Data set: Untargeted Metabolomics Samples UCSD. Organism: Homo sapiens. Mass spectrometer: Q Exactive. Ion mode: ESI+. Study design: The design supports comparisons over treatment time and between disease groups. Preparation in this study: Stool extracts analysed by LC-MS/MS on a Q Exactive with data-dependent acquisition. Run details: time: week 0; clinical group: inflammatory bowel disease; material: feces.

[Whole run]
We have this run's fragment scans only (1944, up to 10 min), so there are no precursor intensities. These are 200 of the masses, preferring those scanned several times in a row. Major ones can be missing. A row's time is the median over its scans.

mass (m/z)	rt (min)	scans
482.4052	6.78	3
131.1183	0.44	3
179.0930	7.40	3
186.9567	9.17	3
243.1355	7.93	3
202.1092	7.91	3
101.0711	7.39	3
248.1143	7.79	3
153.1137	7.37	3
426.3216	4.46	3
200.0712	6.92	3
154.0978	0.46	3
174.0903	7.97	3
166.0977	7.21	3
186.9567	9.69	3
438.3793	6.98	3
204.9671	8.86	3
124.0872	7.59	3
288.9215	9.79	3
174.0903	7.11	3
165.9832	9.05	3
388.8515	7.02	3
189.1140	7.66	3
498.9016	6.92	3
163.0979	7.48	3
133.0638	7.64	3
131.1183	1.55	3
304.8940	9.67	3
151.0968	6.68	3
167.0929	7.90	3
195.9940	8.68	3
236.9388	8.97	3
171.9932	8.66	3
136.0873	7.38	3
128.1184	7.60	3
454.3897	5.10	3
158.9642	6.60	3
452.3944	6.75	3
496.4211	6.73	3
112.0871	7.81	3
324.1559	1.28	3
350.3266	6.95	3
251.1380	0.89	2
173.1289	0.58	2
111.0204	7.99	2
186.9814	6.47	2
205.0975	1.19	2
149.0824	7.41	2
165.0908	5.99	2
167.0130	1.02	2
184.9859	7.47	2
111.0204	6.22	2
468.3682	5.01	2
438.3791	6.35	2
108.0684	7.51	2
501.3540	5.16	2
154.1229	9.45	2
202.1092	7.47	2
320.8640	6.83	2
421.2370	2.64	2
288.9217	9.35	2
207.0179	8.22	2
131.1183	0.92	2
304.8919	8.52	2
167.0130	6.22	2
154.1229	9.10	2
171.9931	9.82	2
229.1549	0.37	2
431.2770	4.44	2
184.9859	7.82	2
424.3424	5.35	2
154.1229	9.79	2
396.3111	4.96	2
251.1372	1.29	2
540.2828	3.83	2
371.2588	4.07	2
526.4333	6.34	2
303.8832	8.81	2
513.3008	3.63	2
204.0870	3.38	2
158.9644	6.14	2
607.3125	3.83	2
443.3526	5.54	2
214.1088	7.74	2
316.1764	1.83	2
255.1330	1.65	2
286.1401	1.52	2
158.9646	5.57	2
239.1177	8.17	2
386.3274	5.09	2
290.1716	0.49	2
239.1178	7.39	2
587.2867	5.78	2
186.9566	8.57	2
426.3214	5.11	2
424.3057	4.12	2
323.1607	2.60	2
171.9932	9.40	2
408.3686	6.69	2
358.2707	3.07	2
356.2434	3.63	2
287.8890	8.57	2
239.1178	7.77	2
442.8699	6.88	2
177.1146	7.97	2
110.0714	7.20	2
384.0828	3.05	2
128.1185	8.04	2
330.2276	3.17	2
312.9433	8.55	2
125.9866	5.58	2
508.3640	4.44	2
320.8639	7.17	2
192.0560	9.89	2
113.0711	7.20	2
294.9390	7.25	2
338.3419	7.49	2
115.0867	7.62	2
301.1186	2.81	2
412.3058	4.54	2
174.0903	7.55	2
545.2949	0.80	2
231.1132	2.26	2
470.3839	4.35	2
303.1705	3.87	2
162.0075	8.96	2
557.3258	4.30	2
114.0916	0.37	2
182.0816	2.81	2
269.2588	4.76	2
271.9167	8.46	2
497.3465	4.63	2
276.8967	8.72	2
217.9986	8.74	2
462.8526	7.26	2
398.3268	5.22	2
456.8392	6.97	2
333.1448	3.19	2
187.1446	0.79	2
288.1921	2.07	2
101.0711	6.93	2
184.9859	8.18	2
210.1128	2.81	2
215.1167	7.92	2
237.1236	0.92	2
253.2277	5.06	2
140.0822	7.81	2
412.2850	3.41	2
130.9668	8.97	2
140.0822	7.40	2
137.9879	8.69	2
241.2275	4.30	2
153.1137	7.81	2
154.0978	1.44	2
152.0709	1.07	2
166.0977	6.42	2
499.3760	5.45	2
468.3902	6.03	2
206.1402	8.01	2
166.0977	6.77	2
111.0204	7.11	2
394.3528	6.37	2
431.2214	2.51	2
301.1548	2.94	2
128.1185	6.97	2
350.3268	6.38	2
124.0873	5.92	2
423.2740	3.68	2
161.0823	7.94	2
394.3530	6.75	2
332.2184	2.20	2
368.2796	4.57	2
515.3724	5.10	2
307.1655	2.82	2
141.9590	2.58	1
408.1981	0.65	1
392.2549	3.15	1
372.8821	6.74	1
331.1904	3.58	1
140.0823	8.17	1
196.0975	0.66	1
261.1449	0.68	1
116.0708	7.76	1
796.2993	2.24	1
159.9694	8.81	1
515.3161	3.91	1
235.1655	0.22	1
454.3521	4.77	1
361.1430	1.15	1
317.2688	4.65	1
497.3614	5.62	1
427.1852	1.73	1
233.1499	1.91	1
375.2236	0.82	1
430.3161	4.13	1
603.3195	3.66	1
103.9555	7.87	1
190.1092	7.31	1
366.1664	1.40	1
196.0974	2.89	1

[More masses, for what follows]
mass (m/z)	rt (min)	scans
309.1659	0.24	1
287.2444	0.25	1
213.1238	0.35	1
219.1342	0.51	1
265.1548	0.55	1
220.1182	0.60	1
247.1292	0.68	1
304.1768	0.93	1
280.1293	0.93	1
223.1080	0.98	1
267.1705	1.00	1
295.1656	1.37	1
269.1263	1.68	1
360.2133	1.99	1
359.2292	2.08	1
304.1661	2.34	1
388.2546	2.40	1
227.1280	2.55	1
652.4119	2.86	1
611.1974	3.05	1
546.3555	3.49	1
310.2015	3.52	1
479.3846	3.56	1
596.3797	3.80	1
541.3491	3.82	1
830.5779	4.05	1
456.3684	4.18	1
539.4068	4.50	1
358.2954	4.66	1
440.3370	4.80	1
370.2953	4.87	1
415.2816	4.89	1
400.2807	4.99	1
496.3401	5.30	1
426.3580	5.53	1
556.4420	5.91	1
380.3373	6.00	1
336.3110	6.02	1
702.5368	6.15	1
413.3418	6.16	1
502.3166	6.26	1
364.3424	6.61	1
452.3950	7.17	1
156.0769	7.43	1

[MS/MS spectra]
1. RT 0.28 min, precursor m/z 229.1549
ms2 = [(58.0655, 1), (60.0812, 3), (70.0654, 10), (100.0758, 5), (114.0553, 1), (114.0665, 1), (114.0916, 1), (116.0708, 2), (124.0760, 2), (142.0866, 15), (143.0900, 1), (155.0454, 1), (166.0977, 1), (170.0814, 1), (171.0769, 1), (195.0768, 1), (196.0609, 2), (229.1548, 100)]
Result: [M]+ of C11H21N2O3; best candidate, uncertain: Tmap, CC(C(=O)N1CCCC1C(=O)[O-])[N+](C)(C)C. (p = 0.70).
Chance of each structure for C11H20N2O3 [M]+:
Tmap, CC(C(=O)N1CCCC1C(=O)[O-])[N+](C)(C)C, p=0.70
other, p=0.30
Peaks:
58.0655: C3H8N+
60.0812: C3H10N+
70.0654: C4H8N+
100.0758: C5H10NO+
114.0553: C5H8NO2+
114.0916: C6H12NO+
116.0708: C5H10NO2+
124.0760: C7H10NO+
142.0866: C7H12NO2+ (C4H9NO lost)
170.0814: C8H12NO3+ (C3H9N lost)
171.0769: C7H11N2O3+ (C4H10 lost)
229.1548: C11H21N2O3+ (precursor)

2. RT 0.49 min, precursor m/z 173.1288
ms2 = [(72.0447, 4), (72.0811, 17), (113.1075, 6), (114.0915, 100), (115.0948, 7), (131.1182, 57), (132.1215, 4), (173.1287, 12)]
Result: N-(4-acetamidobutyl)acetamide, C8H16N2O2, [M+H]+, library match (level 2). SMILES CC(=O)NCCCCNC(C)=O.
Peaks:
72.0447: C3H6NO+
72.0811: C4H10N+
113.1075: C6H13N2+ (C2H4O2 lost)
114.0915: C6H12NO+ (C2H5NO lost)
131.1182: C6H15N2O+ (C2H2O lost)
173.1287: C8H17N2O2+ (precursor)

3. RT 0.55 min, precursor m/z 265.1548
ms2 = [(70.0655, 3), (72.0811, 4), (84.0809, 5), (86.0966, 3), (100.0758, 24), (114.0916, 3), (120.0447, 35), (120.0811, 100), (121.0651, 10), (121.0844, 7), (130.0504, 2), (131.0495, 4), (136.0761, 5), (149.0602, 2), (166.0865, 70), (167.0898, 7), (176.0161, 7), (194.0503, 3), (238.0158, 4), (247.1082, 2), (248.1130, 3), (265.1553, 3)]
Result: Tentatively 2-(5-aminopentanoylamino)-3-phenylpropanoic acid, NCCCCC(=O)NC(Cc1ccccc1)C(=O)O or a related isomer (C14H20N2O3, [M+H]+). (p = 0.51).
Chance of each structure for C14H20N2O3 [M+H]+:
2-(5-aminopentanoylamino)-3-phenylpropanoic acid, NCCCCC(=O)NC(Cc1ccccc1)C(=O)O, p=0.24
2-(4-aminopentanoylamino)-3-phenylpropanoic acid, CC(N)CCC(=O)NC(Cc1ccccc1)C(=O)O, p=0.11
2-[(4-amino-2-methylbutanoyl)amino]-3-phenylpropanoic acid, CC(CCN)C(=O)NC(Cc1ccccc1)C(=O)O, p=0.04
other, p=0.61
Peaks:
84.0809: C5H10N+
100.0758: C5H10NO+
120.0447: C7H6NO+
120.0811: C8H10N+
121.0651: C8H9O+
136.0761: C8H10NO+
166.0865: C9H12NO2+ (C5H9NO lost)
265.1553: C14H21N2O3+ (precursor)

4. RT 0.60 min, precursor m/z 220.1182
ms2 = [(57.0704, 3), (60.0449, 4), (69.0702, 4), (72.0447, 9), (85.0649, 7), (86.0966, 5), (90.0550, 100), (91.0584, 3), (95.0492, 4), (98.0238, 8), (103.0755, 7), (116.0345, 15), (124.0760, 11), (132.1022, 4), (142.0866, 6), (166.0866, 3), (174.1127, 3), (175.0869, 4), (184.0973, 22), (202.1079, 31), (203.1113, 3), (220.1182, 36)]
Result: C9H17NO5, seen as [M+H]+. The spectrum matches pantothenic acid, CC(C)(CO)C(O)C(=O)NCCC(=O)O (MSI level 2).
Peaks:
57.0704: C4H9+
69.0702: C5H9+
72.0447: C3H6NO+
85.0649: C5H9O+
86.0966: C5H12N+
90.0550: C3H8NO2+
95.0492: C6H7O+
98.0238: C4H4NO2+
103.0755: C5H11O2+
116.0345: C4H6NO3+
124.0760: C7H10NO+
142.0866: C7H12NO2+ (C2H6O3 lost)
166.0866: C9H12NO2+ (3 H2O lost)
174.1127: C8H16NO3+ (CH2O2 lost)
184.0973: C9H14NO3+ (2 H2O lost)
202.1079: C9H16NO4+ (H2O lost)
220.1182: C9H18NO5+ (precursor)

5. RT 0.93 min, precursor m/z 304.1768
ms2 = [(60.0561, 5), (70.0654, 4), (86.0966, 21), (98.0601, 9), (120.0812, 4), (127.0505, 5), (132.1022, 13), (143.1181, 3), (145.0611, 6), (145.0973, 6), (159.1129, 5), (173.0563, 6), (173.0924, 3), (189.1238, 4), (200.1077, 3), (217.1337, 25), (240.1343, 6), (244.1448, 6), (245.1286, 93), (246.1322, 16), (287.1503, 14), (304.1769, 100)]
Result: Tentatively N=C(N)NCCCC1NC(=O)C(Cc2ccccc2)NC1=O or a related isomer (C15H21N5O2, [M+H]+). (p = 0.54).
Peaks:
70.0654: C4H8N+
86.0966: C5H12N+
98.0601: C5H8NO+
120.0812: C8H10N+
127.0505: C5H7N2O2+
132.1022: C6H14NO2+
145.0973: C6H13N2O2+
159.1129: C7H15N2O2+
217.1337: C13H17N2O+ (C2H5N3O lost)
244.1448: C14H18N3O+ (CH4N2O lost)
245.1286: C14H17N2O2+ (CH5N3 lost)
287.1503: C15H19N4O2+ (NH3 lost)
304.1769: C15H22N5O2+ (precursor)

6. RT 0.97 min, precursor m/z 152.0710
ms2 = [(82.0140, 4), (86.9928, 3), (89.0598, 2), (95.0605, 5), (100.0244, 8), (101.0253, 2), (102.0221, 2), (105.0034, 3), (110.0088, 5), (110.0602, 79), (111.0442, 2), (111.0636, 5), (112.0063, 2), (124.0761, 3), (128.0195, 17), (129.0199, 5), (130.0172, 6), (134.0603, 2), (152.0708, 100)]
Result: Likely Acetaminophen, CC(=O)Nc1ccc(O)cc1 (C8H9NO2, [M+H]+). (p = 0.79).
Chance of each structure for C8H9NO2 [M+H]+:
Acetaminophen, CC(=O)Nc1ccc(O)cc1, p=0.79
other, p=0.21
Peaks:
110.0602: C6H8NO+ (C2H2O lost)
152.0708: C8H10NO2+ (precursor)

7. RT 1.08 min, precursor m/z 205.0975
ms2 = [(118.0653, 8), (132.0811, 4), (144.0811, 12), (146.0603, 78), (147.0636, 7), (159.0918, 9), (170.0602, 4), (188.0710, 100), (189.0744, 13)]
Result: [M+H]+, C11H12N2O2, NC(Cc1c[nH]c2ccccc12)C(=O)O, Tryptophan [level 2] Could also be O=C(O)CNCc1c[nH]c2ccccc12.
Peaks:
118.0653: C8H8N+ (C3H5NO2 lost)
132.0811: C9H10N+ (C2H3NO2 lost)
144.0811: C10H10N+ (CH3NO2 lost)
146.0603: C9H8NO+ (C2H5NO lost)
159.0918: C10H11N2+ (CH2O2 lost)
170.0602: C11H8NO+ (H2O + NH3 lost)
188.0710: C11H10NO2+ (NH3 lost)

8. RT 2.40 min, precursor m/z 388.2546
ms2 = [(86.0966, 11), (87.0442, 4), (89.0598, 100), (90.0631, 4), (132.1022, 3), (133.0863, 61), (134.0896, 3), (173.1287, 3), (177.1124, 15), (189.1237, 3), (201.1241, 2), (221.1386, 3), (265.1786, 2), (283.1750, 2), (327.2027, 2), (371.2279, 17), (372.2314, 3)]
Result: Likely Octaethylene glycol, OCCOCCOCCOCCOCCOCCOCCOCCO (C16H34O9, [M+NH4]+). (p = 0.89).
Chance of each structure for C16H34O9 [M+NH4]+:
Octaethylene glycol, OCCOCCOCCOCCOCCOCCOCCOCCO, p=0.89
other, p=0.11
Peaks:
89.0598: C4H9O2+
133.0863: C6H13O3+
177.1124: C8H17O4+
371.2279: C16H35O9+ (NH3 lost)

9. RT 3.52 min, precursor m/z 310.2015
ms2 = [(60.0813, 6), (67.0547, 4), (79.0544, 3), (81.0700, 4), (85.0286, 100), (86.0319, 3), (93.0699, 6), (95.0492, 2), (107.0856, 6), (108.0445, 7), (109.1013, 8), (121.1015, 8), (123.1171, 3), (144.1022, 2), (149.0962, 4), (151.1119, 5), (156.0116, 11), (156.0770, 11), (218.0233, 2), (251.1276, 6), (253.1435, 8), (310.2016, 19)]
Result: [M+H]+ of CAR 10:3, C17H27NO4 (rule-based lipid annotation).
Peaks:
60.0813: C3H10N+
85.0286: C4H5O2+
93.0699: C7H9+
107.0856: C8H11+
108.0445: C6H6NO+
109.1013: C8H13+
121.1015: C9H13+
151.1119: C10H15O+
251.1276: C14H19O4+ (C3H9N lost)
253.1435: C14H21O4+ (C3H7N lost)
310.2016: C17H28NO4+ (precursor)

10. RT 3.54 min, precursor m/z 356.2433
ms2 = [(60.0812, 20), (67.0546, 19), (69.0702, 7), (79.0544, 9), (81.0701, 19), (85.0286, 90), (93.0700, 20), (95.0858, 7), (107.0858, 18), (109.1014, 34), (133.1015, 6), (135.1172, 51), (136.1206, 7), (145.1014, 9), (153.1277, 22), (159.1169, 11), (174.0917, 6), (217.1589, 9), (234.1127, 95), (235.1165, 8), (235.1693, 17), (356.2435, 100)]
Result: Level 3: CAR 12:2;O | C19H33NO5 | [M+H]+.
Peaks:
60.0812: C3H10N+
67.0546: C5H7+
69.0702: C5H9+
79.0544: C6H7+
81.0701: C6H9+
85.0286: C4H5O2+
93.0700: C7H9+
95.0858: C7H11+
107.0858: C8H11+
109.1014: C8H13+
133.1015: C10H13+
135.1172: C10H15+
145.1014: C11H13+
153.1277: C10H17O+
159.1169: C12H15+
174.0917: C11H12NO+
235.1693: C15H23O2+
356.2435: C19H34NO5+ (precursor)

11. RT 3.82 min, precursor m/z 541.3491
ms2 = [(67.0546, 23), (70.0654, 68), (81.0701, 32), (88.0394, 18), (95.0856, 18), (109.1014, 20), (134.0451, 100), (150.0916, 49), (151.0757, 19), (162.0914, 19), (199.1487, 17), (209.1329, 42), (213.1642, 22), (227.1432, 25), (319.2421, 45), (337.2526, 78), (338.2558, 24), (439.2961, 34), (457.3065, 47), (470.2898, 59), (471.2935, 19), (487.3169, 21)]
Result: Likely Asp-CA, CC(CCC(=O)NC(CC(=O)O)C(=O)O)C1CCC2C3C(O)CC4CC(O)CCC4(C)C3CC(O)C12C (C28H45NO8, [M+NH4]+). (p = 0.79).
Chance of each structure for C28H45NO8 [M+NH4]+:
Asp-CA, CC(CCC(=O)NC(CC(=O)O)C(=O)O)C1CCC2C3C(O)CC4CC(O)CCC4(C)C3CC(O)C12C, p=0.79
other, p=0.21
Peaks:
67.0546: C5H7+
70.0654: C4H8N+
81.0701: C6H9+
88.0394: C3H6NO2+
95.0856: C7H11+
109.1014: C8H13+
134.0451: C4H8NO4+
150.0916: C9H12NO+
151.0757: C9H11O2+
162.0914: C10H12NO+
199.1487: C15H19+
209.1329: C16H17+
213.1642: C16H21+
227.1432: C16H19O+
439.2961: C27H39N2O3+
457.3065: C27H41N2O4+
470.2898: C28H40NO5+
487.3169: C28H43N2O5+ (3 H2O lost)

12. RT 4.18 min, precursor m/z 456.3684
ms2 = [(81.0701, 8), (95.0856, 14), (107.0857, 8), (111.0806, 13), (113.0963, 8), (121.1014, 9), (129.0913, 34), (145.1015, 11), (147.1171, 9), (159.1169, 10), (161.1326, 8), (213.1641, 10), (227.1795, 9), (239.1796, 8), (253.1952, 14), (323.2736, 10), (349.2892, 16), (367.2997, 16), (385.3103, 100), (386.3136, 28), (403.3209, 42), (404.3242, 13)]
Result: Tentatively CC(O)C(O)CCC(C)C1CCC2C3C(O)CC4CC(O)CCC4(C)C3CC(O)C12C or a related isomer (C26H46O5, [M+NH4]+). (p = 0.52).
Chance of each structure for C26H46O5 [M+NH4]+:
CC(O)C(O)CCC(C)C1CCC2C3C(O)CC4CC(O)CCC4(C)C3CC(O)C12C, p=0.22
CC(CCC(O)CCO)C1CCC2C3C(O)CC4CC(O)CCC4(C)C3CC(O)C12C, p=0.13
other, p=0.65
Peaks:
81.0701: C6H9+
95.0856: C7H11+
107.0857: C8H11+
111.0806: C7H11O+
113.0963: C7H13O+
121.1014: C9H13+
129.0913: C7H13O2+
145.1015: C11H13+
147.1171: C11H15+
159.1169: C12H15+
161.1326: C12H17+
213.1641: C16H21+
227.1795: C17H23+
239.1796: C18H23+
323.2736: C24H35+
367.2997: C26H39O+
385.3103: C26H41O2+
403.3209: C26H43O3+ (2 H2O + NH3 lost)

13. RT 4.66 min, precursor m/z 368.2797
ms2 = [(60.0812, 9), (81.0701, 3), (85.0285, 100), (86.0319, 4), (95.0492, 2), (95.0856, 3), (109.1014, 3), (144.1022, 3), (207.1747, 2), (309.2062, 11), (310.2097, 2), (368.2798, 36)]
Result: Lipid: CAR 14:2 (C21H37NO4, [M+H]+). The chain is known only by its carbons and double bonds.
Peaks:
60.0812: C3H10N+
85.0285: C4H5O2+
309.2062: C18H29O4+ (C3H9N lost)
368.2798: C21H38NO4+ (precursor)

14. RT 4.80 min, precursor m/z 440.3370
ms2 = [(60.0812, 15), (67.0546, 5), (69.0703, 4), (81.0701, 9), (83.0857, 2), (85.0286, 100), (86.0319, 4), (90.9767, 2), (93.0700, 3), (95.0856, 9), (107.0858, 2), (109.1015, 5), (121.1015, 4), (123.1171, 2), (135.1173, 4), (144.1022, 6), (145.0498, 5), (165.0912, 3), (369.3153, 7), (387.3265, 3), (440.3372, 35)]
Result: Fragments are those of a acylcarnitine. Mass fits CAR 18:2;O, C25H45NO5, as [M+H]+. Only the carbons, unsaturation and extra oxygens of the chain are known.
Peaks:
60.0812: C3H10N+
67.0546: C5H7+
81.0701: C6H9+
85.0286: C4H5O2+
95.0856: C7H11+
109.1015: C8H13+
144.1022: C7H14NO2+
145.0498: C6H9O4+
440.3372: C25H46NO5+ (precursor)

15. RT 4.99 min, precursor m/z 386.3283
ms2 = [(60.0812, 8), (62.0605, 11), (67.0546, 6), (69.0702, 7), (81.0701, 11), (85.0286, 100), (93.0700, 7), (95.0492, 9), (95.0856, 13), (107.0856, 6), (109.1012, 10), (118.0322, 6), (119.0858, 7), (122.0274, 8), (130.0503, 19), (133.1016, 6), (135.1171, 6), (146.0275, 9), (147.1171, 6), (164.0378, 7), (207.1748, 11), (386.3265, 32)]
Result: Lipid: CAR 15:0 (C22H43NO4, [M+H]+).
Peaks:
60.0812: C3H10N+
62.0605: C2H8NO+
67.0546: C5H7+
69.0702: C5H9+
81.0701: C6H9+
85.0286: C4H5O2+
93.0700: C7H9+
95.0492: C6H7O+
95.0856: C7H11+
107.0856: C8H11+
109.1012: C8H13+
119.0858: C9H11+
130.0503: C5H8NO3+
133.1016: C10H13+
135.1171: C10H15+
147.1171: C11H15+
207.1748: C14H23O+
386.3265: C22H44NO4+ (precursor)

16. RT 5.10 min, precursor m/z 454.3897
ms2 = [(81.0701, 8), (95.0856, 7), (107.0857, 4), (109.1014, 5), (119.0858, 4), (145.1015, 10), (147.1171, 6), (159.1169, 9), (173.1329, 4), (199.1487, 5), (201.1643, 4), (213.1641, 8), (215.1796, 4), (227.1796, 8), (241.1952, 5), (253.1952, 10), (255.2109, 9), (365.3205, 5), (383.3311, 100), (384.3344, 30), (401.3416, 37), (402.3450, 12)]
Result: [M+NH4]+ of C27H48O4: 5beta-cholestane-3alpha,7alpha,12alpha,26-tetrol, CC(CO)CCCC(C)C1CCC2C3C(O)CC4CC(O)CCC4(C)C3CC(O)C12C, or an isomer much like it. (p = 0.93).
Chance of each structure for C27H48O4 [M+NH4]+:
5beta-cholestane-3alpha,7alpha,12alpha,26-tetrol, CC(CO)CCCC(C)C1CCC2C3C(O)CC4CC(O)CCC4(C)C3CC(O)C12C, p=0.42
5beta-Cholestane-3alpha,7alpha,12alpha,23-tetrol, CC(C)CC(O)CC(C)C1CCC2C3C(O)CC4CC(O)CCC4(C)C3CC(O)C12C, p=0.05
Cholestane-3,7,12,25-tetrol, CC(CCCC(C)(C)O)C1CCC2C3C(O)CC4CC(O)CCC4(C)C3CC(O)C12C, p=0.04
5alpha-Cholestane-3alpha,7alpha,16alpha,26-tetrol, CC(CO)CCCC(C)C1C(O)CC2C3C(O)CC4CC(O)CCC4(C)C3CCC21C, p=0.04
5beta-cholestane-3alpha,7alpha,12alpha,24-tetrol, CC(C)C(O)CCC(C)C1CCC2C3C(O)CC4CC(O)CCC4(C)C3CC(O)C12C, p=0.03
other, p=0.42
Peaks:
81.0701: C6H9+
95.0856: C7H11+
109.1014: C8H13+
145.1015: C11H13+
147.1171: C11H15+
159.1169: C12H15+
199.1487: C15H19+
201.1643: C15H21+
213.1641: C16H21+
215.1796: C16H23+
227.1796: C17H23+
241.1952: C18H25+
365.3205: C27H41+
383.3311: C27H43O+
401.3416: C27H45O2+ (2 H2O + NH3 lost)

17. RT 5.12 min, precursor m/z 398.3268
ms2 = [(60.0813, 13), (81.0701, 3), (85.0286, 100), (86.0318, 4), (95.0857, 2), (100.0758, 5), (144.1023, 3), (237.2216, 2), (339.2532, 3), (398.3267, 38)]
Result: Fragments are those of a acylcarnitine. Mass fits CAR 16:1, C23H43NO4, as [M+H]+.
Peaks:
60.0813: C3H10N+
85.0286: C4H5O2+
100.0758: C5H10NO+
398.3267: C23H44NO4+ (precursor)

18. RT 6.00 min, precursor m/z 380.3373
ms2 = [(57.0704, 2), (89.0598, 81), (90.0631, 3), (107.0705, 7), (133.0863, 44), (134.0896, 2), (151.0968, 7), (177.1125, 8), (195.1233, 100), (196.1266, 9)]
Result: Tentatively 3,6,9,12-Tetraoxatetracosan-1-ol, CCCCCCCCCCCCOCCOCCOCCOCCO or a related isomer (C20H42O5, [M+NH4]+). (p = 0.69).
Peaks:
107.0705: C4H11O3+
151.0968: C6H15O4+
195.1233: C8H19O5+

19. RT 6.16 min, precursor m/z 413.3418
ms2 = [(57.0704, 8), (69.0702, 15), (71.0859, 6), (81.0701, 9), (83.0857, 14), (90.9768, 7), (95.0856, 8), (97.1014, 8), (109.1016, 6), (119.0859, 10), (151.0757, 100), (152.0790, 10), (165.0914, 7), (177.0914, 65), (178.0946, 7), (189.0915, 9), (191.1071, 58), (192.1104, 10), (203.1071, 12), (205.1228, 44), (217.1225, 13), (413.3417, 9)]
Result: Tentatively CC(C)=CCCC(C)CCCC(C)=CCCC1(C)CCc2cc(O)c(C)c(C)c2O1 or a related isomer (C28H44O2, [M+H]+). (p = 0.51).
Chance of each structure for C28H44O2 [M+H]+:
CC(C)=CCCC(C)CCCC(C)=CCCC1(C)CCc2cc(O)c(C)c(C)c2O1, p=0.31
CC(=CCCC1(C)CCc2c(C)c(O)cc(C)c2O1)CCC=C(C)CCCC(C)C, p=0.18
C=CC(C(C)CCC=C(C)CCCC(C)C)C1(C)CCc2c(C)c(O)cc(C)c2O1, p=0.04
other, p=0.47
Peaks:
57.0704: C4H9+
69.0702: C5H9+
71.0859: C5H11+
81.0701: C6H9+
83.0857: C6H11+
95.0856: C7H11+
97.1014: C7H13+
109.1016: C8H13+
119.0859: C9H11+
151.0757: C9H11O2+
165.0914: C10H13O2+
177.0914: C11H13O2+
189.0915: C12H13O2+
191.1071: C12H15O2+
203.1071: C13H15O2+
205.1228: C13H17O2+
217.1225: C14H17O2+
413.3417: C28H45O2+ (precursor)

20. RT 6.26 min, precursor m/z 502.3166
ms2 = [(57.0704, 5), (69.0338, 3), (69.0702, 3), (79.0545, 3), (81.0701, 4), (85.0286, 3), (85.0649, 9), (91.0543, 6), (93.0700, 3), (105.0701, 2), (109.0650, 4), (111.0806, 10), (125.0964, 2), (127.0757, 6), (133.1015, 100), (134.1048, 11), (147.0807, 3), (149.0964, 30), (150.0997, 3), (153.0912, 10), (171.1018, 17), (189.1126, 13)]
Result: C29H40O6, [M+NH4]+: CCCc1ccc(C2OC(C(O)CO)C3OC(c4ccc(CCC)cc4)OC(CCC)C3O2)cc1 or an isomer (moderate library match).
Peaks:
79.0545: C6H7+
85.0649: C5H9O+
91.0543: C7H7+
105.0701: C8H9+
109.0650: C7H9O+
133.1015: C10H13+
147.0807: C10H11O+
149.0964: C10H13O+
153.0912: C9H13O2+
171.1018: C9H15O3+
189.1126: C9H17O4+

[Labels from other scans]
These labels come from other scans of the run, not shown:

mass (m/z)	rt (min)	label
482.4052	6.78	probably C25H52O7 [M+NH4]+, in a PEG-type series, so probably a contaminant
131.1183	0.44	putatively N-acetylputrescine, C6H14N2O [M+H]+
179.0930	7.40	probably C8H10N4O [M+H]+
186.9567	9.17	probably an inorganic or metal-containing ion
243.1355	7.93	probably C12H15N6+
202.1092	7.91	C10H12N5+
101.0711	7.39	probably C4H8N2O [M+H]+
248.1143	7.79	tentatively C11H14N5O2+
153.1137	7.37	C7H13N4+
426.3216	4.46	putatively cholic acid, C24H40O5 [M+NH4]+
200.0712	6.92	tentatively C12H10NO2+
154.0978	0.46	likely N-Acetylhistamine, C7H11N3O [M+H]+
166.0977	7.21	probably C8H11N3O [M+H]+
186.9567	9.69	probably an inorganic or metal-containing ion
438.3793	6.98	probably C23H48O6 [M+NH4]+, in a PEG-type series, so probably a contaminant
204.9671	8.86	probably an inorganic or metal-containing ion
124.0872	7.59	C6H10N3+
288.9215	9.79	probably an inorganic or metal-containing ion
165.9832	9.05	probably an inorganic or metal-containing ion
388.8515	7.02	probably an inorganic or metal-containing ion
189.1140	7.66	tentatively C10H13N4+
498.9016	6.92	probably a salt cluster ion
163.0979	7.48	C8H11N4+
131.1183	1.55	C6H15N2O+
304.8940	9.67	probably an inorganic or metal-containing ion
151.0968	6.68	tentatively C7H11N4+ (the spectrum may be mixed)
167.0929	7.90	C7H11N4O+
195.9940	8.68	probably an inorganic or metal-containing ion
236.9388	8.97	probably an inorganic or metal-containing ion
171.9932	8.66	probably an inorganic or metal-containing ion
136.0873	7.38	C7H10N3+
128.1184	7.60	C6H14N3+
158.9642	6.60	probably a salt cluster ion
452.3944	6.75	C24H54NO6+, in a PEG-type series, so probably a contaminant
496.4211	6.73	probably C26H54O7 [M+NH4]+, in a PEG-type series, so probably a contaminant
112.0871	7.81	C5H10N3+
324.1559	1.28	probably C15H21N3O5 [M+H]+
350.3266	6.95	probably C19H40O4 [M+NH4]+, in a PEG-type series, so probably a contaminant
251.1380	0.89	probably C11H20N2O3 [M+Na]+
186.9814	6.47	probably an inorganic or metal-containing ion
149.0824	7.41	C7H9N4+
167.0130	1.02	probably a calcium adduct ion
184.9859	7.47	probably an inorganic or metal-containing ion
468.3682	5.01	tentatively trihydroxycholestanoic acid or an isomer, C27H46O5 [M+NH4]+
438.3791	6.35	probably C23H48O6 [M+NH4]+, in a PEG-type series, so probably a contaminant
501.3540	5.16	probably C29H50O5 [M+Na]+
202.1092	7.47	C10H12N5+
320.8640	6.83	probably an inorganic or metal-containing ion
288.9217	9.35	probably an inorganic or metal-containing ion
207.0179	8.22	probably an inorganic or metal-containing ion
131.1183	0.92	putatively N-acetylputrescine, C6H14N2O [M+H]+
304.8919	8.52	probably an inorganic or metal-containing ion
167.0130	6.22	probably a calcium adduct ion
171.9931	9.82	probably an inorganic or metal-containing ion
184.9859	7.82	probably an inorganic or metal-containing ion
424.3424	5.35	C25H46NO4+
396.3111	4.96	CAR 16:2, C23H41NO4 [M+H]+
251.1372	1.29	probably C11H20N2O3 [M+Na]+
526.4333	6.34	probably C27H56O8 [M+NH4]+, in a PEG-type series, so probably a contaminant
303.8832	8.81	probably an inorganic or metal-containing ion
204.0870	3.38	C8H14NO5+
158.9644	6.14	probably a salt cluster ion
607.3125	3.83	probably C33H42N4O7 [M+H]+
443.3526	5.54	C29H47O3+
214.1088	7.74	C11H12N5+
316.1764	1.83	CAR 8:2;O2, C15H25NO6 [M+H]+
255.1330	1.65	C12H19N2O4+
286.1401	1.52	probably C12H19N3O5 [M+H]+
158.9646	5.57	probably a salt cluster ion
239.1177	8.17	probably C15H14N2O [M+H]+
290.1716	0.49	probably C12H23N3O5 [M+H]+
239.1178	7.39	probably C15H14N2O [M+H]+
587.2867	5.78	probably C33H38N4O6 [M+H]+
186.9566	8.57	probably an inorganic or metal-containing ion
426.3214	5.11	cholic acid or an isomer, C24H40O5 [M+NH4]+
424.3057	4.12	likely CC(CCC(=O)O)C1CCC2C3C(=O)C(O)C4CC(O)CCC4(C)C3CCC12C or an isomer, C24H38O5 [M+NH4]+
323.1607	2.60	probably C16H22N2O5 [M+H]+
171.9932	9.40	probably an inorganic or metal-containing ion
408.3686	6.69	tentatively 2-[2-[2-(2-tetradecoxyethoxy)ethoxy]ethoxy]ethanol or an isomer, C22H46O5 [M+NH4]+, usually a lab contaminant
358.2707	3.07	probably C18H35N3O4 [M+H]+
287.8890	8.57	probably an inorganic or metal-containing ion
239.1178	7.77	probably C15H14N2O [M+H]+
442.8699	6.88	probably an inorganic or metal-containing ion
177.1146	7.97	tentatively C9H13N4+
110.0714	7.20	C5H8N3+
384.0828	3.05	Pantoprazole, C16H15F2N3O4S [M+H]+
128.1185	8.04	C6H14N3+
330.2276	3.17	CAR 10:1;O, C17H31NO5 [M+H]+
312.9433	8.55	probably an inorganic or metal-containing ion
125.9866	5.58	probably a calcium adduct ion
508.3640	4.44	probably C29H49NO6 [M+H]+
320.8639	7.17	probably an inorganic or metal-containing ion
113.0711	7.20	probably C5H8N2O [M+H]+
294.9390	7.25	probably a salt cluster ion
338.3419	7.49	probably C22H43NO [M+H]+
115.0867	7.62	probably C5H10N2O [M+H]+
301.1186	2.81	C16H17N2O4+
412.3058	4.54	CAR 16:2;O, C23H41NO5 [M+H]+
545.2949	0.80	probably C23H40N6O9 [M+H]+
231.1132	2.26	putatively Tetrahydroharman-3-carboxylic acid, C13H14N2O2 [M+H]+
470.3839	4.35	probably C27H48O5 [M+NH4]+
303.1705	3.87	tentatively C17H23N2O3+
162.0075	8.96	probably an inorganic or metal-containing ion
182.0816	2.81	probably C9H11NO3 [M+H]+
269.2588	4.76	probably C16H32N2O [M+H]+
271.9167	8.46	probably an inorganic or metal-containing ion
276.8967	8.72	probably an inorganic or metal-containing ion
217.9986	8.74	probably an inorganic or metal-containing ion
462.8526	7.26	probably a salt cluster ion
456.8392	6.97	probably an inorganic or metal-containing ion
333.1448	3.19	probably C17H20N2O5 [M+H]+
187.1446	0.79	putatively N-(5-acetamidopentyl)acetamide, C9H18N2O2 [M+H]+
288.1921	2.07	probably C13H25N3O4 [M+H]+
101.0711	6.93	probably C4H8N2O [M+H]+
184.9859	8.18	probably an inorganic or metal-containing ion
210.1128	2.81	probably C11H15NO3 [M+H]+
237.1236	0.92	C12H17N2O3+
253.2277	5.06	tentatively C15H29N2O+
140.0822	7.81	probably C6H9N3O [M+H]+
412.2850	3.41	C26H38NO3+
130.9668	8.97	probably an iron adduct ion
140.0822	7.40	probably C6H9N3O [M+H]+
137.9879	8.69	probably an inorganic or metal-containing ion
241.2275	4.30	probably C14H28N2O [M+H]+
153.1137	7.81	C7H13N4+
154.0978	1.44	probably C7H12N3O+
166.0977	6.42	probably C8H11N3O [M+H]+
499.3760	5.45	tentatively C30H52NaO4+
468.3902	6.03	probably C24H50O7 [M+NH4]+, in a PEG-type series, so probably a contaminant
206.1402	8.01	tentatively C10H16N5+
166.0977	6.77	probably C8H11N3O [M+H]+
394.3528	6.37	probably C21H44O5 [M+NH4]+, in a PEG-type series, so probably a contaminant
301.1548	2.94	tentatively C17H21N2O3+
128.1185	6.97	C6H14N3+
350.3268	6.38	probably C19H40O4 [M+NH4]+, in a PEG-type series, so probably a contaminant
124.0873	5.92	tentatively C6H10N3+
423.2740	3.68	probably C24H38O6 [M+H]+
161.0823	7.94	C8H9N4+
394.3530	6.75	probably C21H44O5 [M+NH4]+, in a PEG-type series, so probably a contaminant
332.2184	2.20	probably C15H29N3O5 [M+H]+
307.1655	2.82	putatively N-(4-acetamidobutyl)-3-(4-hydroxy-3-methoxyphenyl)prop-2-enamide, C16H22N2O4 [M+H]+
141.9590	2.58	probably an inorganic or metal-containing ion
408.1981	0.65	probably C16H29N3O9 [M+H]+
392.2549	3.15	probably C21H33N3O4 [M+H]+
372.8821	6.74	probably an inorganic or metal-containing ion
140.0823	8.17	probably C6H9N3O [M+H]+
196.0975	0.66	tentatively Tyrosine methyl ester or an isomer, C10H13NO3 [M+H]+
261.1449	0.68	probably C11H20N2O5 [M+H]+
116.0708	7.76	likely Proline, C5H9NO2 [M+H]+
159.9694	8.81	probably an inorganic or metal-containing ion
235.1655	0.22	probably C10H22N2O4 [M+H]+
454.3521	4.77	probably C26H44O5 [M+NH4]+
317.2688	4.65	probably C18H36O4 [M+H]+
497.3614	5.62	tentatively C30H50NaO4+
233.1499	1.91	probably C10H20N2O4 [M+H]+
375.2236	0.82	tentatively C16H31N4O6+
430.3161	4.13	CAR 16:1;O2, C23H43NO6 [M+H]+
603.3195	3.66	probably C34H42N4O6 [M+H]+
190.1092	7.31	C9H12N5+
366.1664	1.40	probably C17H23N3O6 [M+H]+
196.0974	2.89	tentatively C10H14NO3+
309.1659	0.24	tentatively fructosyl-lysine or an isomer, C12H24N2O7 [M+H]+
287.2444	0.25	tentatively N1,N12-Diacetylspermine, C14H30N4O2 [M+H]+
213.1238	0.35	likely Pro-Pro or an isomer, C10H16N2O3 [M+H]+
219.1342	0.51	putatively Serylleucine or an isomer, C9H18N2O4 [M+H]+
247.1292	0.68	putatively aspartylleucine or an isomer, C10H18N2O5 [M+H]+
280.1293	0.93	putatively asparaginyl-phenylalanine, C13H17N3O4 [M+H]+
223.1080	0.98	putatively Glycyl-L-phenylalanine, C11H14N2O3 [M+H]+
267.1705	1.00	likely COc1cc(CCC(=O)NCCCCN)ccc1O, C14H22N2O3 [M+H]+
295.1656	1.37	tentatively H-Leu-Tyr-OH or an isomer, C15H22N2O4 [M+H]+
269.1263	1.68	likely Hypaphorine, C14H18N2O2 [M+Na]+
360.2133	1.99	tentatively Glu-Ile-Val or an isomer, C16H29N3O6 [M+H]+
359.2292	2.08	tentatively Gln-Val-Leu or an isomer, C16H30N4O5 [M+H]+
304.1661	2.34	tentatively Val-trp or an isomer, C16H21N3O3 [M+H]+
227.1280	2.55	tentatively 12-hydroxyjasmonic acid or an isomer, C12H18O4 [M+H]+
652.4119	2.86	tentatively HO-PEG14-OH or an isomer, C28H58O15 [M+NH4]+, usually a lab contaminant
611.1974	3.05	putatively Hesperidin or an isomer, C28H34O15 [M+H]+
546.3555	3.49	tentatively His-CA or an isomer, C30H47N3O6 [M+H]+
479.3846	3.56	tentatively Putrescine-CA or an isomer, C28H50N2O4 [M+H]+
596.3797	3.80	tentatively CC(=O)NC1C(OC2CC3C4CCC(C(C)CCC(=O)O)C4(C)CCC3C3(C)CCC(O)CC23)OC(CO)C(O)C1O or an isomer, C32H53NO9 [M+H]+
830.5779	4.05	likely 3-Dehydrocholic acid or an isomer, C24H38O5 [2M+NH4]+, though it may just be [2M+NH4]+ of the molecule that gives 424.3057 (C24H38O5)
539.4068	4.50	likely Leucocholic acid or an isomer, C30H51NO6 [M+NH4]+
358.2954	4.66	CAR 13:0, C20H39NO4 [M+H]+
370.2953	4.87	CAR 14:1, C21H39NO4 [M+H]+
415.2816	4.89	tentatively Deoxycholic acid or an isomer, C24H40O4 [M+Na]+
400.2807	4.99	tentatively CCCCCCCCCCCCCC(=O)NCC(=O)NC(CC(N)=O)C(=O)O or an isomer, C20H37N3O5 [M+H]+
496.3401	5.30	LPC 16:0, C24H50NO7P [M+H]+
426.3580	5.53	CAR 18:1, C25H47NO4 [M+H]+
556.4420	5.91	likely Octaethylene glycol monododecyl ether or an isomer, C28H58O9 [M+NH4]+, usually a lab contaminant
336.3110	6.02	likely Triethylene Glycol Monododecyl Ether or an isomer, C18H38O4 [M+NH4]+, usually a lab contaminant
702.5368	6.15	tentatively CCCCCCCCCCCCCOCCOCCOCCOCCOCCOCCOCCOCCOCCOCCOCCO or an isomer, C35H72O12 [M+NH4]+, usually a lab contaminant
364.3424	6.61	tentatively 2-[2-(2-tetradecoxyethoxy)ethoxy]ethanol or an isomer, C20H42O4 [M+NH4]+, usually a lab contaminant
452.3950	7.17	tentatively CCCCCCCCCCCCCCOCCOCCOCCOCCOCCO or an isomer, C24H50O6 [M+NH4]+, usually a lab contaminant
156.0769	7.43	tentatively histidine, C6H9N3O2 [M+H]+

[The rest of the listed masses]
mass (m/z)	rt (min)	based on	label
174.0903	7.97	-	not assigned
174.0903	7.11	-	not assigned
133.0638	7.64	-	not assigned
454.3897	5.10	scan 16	5beta-cholestane-3alpha,7alpha,12alpha,26-tetrol or an isomer, C27H48O4 [M+NH4]+
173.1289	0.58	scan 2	putatively N-(4-acetamidobutyl)acetamide, C8H16N2O2 [M+H]+
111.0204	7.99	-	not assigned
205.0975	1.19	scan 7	putatively Tryptophan or an isomer, C11H12N2O2 [M+H]+
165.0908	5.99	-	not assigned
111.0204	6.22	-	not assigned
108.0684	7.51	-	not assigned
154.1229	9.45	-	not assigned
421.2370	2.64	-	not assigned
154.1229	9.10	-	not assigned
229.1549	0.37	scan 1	tentatively Tmap, C11H21N2O3 [M]+
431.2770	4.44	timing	probably [M+Na]+ of the molecule that gives 426.3216 (putatively cholic acid)
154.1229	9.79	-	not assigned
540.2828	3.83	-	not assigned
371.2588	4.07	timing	probably [M+H-2H2O]+ of the molecule that gives 424.3057 (C24H38O5)
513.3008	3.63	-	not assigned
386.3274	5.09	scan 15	CAR 15:0, C22H43NO4 [M+H]+
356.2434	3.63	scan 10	CAR 12:2;O, C19H33NO5 [M+H]+
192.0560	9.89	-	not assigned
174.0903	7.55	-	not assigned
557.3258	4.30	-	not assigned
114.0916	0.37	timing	probably [M+H-NH3]+ of the molecule that gives 131.1183 (putatively N-acetylputrescine)
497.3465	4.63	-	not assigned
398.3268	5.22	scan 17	CAR 16:1, C23H43NO4 [M+H]+
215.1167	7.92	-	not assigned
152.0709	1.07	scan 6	likely Acetaminophen, C8H9NO2 [M+H]+
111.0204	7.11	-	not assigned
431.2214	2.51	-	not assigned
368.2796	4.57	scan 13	CAR 14:2, C21H37NO4 [M+H]+
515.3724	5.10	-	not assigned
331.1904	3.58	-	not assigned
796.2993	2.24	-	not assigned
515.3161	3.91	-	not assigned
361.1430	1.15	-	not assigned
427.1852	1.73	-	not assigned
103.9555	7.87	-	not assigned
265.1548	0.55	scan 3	tentatively 2-(5-aminopentanoylamino)-3-phenylpropanoic acid or an isomer, C14H20N2O3 [M+H]+
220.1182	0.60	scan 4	putatively pantothenic acid, C9H17NO5 [M+H]+
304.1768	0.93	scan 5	tentatively N=C(N)NCCCC1NC(=O)C(Cc2ccccc2)NC1=O or an isomer, C15H21N5O2 [M+H]+
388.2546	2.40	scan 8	likely Octaethylene glycol, C16H34O9 [M+NH4]+, usually a lab contaminant
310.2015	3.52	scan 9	CAR 10:3, C17H27NO4 [M+H]+
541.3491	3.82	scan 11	likely Asp-CA, C28H45NO8 [M+NH4]+
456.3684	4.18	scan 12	tentatively CC(O)C(O)CCC(C)C1CCC2C3C(O)CC4CC(O)CCC4(C)C3CC(O)C12C or an isomer, C26H46O5 [M+NH4]+
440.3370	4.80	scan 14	CAR 18:2;O, C25H45NO5 [M+H]+
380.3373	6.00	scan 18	tentatively 3,6,9,12-Tetraoxatetracosan-1-ol or an isomer, C20H42O5 [M+NH4]+, usually a lab contaminant
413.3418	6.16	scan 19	tentatively CC(C)=CCCC(C)CCCC(C)=CCCC1(C)CCc2cc(O)c(C)c(C)c2O1 or an isomer, C28H44O2 [M+H]+
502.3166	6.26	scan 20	tentatively CCCc1ccc(C2OC(C(O)CO)C3OC(c4ccc(CCC)cc4)OC(CCC)C3O2)cc1 or an isomer, C29H40O6 [M+NH4]+

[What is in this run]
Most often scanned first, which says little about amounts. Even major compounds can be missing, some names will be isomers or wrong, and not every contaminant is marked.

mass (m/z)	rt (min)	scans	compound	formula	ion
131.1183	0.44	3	putatively N-acetylputrescine	C6H14N2O	[M+H]+
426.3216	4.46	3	putatively cholic acid	C24H40O5	[M+NH4]+
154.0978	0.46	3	likely N-Acetylhistamine	C7H11N3O	[M+H]+
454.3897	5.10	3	5beta-cholestane-3alpha,7alpha,12alpha,26-tetrol or an isomer	C27H48O4	[M+NH4]+
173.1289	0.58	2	putatively N-(4-acetamidobutyl)acetamide	C8H16N2O2	[M+H]+
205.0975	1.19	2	putatively Tryptophan or an isomer	C11H12N2O2	[M+H]+
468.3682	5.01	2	tentatively trihydroxycholestanoic acid or an isomer	C27H46O5	[M+NH4]+
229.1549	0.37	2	tentatively Tmap	C11H21N2O3	[M]+
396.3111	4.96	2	CAR 16:2	C23H41NO4	[M+H]+
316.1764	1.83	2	CAR 8:2;O2	C15H25NO6	[M+H]+
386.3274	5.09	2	CAR 15:0	C22H43NO4	[M+H]+
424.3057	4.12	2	likely CC(CCC(=O)O)C1CCC2C3C(=O)C(O)C4CC(O)CCC4(C)C3CCC12C or an isomer	C24H38O5	[M+NH4]+
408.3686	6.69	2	tentatively 2-[2-[2-(2-tetradecoxyethoxy)ethoxy]ethoxy]ethanol or an isomer, usually a lab contaminant	C22H46O5	[M+NH4]+
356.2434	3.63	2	CAR 12:2;O	C19H33NO5	[M+H]+
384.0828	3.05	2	Pantoprazole	C16H15F2N3O4S	[M+H]+
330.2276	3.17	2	CAR 10:1;O	C17H31NO5	[M+H]+
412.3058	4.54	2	CAR 16:2;O	C23H41NO5	[M+H]+
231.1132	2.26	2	putatively Tetrahydroharman-3-carboxylic acid	C13H14N2O2	[M+H]+
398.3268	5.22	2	CAR 16:1	C23H43NO4	[M+H]+
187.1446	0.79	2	putatively N-(5-acetamidopentyl)acetamide	C9H18N2O2	[M+H]+
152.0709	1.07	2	likely Acetaminophen	C8H9NO2	[M+H]+
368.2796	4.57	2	CAR 14:2	C21H37NO4	[M+H]+
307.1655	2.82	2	putatively N-(4-acetamidobutyl)-3-(4-hydroxy-3-methoxyphenyl)prop-2-enamide	C16H22N2O4	[M+H]+
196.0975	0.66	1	tentatively Tyrosine methyl ester or an isomer	C10H13NO3	[M+H]+
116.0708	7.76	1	likely Proline	C5H9NO2	[M+H]+
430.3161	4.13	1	CAR 16:1;O2	C23H43NO6	[M+H]+
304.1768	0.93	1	tentatively N=C(N)NCCCC1NC(=O)C(Cc2ccccc2)NC1=O or an isomer	C15H21N5O2	[M+H]+
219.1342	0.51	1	putatively Serylleucine or an isomer	C9H18N2O4	[M+H]+
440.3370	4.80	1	CAR 18:2;O	C25H45NO5	[M+H]+
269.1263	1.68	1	likely Hypaphorine	C14H18N2O2	[M+Na]+
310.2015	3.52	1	CAR 10:3	C17H27NO4	[M+H]+
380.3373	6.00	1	tentatively 3,6,9,12-Tetraoxatetracosan-1-ol or an isomer, usually a lab contaminant	C20H42O5	[M+NH4]+
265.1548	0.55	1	tentatively 2-(5-aminopentanoylamino)-3-phenylpropanoic acid or an isomer	C14H20N2O3	[M+H]+
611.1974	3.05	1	putatively Hesperidin or an isomer	C28H34O15	[M+H]+
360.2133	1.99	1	tentatively Glu-Ile-Val or an isomer	C16H29N3O6	[M+H]+
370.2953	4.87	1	CAR 14:1	C21H39NO4	[M+H]+
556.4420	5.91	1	likely Octaethylene glycol monododecyl ether or an isomer, usually a lab contaminant	C28H58O9	[M+NH4]+
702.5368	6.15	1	tentatively CCCCCCCCCCCCCOCCOCCOCCOCCOCCOCCOCCOCCOCCOCCOCCO or an isomer, usually a lab contaminant	C35H72O12	[M+NH4]+
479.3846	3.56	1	tentatively Putrescine-CA or an isomer	C28H50N2O4	[M+H]+
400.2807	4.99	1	tentatively CCCCCCCCCCCCCC(=O)NCC(=O)NC(CC(N)=O)C(=O)O or an isomer	C20H37N3O5	[M+H]+
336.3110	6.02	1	likely Triethylene Glycol Monododecyl Ether or an isomer, usually a lab contaminant	C18H38O4	[M+NH4]+
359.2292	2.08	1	tentatively Gln-Val-Leu or an isomer	C16H30N4O5	[M+H]+
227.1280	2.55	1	tentatively 12-hydroxyjasmonic acid or an isomer	C12H18O4	[M+H]+
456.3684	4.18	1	tentatively CC(O)C(O)CCC(C)C1CCC2C3C(O)CC4CC(O)CCC4(C)C3CC(O)C12C or an isomer	C26H46O5	[M+NH4]+
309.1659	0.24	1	tentatively fructosyl-lysine or an isomer	C12H24N2O7	[M+H]+
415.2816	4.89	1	tentatively Deoxycholic acid or an isomer	C24H40O4	[M+Na]+
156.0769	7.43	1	tentatively histidine	C6H9N3O2	[M+H]+
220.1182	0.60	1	putatively pantothenic acid	C9H17NO5	[M+H]+
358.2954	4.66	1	CAR 13:0	C20H39NO4	[M+H]+
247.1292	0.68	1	putatively aspartylleucine or an isomer	C10H18N2O5	[M+H]+
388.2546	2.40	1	likely Octaethylene glycol, usually a lab contaminant	C16H34O9	[M+NH4]+
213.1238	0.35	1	likely Pro-Pro or an isomer	C10H16N2O3	[M+H]+
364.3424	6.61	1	tentatively 2-[2-(2-tetradecoxyethoxy)ethoxy]ethanol or an isomer, usually a lab contaminant	C20H42O4	[M+NH4]+
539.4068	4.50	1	likely Leucocholic acid or an isomer	C30H51NO6	[M+NH4]+
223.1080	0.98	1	putatively Glycyl-L-phenylalanine	C11H14N2O3	[M+H]+
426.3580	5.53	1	CAR 18:1	C25H47NO4	[M+H]+
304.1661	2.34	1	tentatively Val-trp or an isomer	C16H21N3O3	[M+H]+
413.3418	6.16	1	tentatively CC(C)=CCCC(C)CCCC(C)=CCCC1(C)CCc2cc(O)c(C)c(C)c2O1 or an isomer	C28H44O2	[M+H]+
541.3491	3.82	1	likely Asp-CA	C28H45NO8	[M+NH4]+
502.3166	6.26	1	tentatively CCCc1ccc(C2OC(C(O)CO)C3OC(c4ccc(CCC)cc4)OC(CCC)C3O2)cc1 or an isomer	C29H40O6	[M+NH4]+
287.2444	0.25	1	tentatively N1,N12-Diacetylspermine	C14H30N4O2	[M+H]+
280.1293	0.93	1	putatively asparaginyl-phenylalanine	C13H17N3O4	[M+H]+
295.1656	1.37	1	tentatively H-Leu-Tyr-OH or an isomer	C15H22N2O4	[M+H]+
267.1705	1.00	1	likely COc1cc(CCC(=O)NCCCCN)ccc1O	C14H22N2O3	[M+H]+
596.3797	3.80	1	tentatively CC(=O)NC1C(OC2CC3C4CCC(C(C)CCC(=O)O)C4(C)CCC3C3(C)CCC(O)CC23)OC(CO)C(O)C1O or an isomer	C32H53NO9	[M+H]+
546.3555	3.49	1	tentatively His-CA or an isomer	C30H47N3O6	[M+H]+
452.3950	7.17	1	tentatively CCCCCCCCCCCCCCOCCOCCOCCOCCOCCO or an isomer, usually a lab contaminant	C24H50O6	[M+NH4]+
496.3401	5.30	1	LPC 16:0	C24H50NO7P	[M+H]+
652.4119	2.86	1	tentatively HO-PEG14-OH or an isomer, usually a lab contaminant	C28H58O15	[M+NH4]+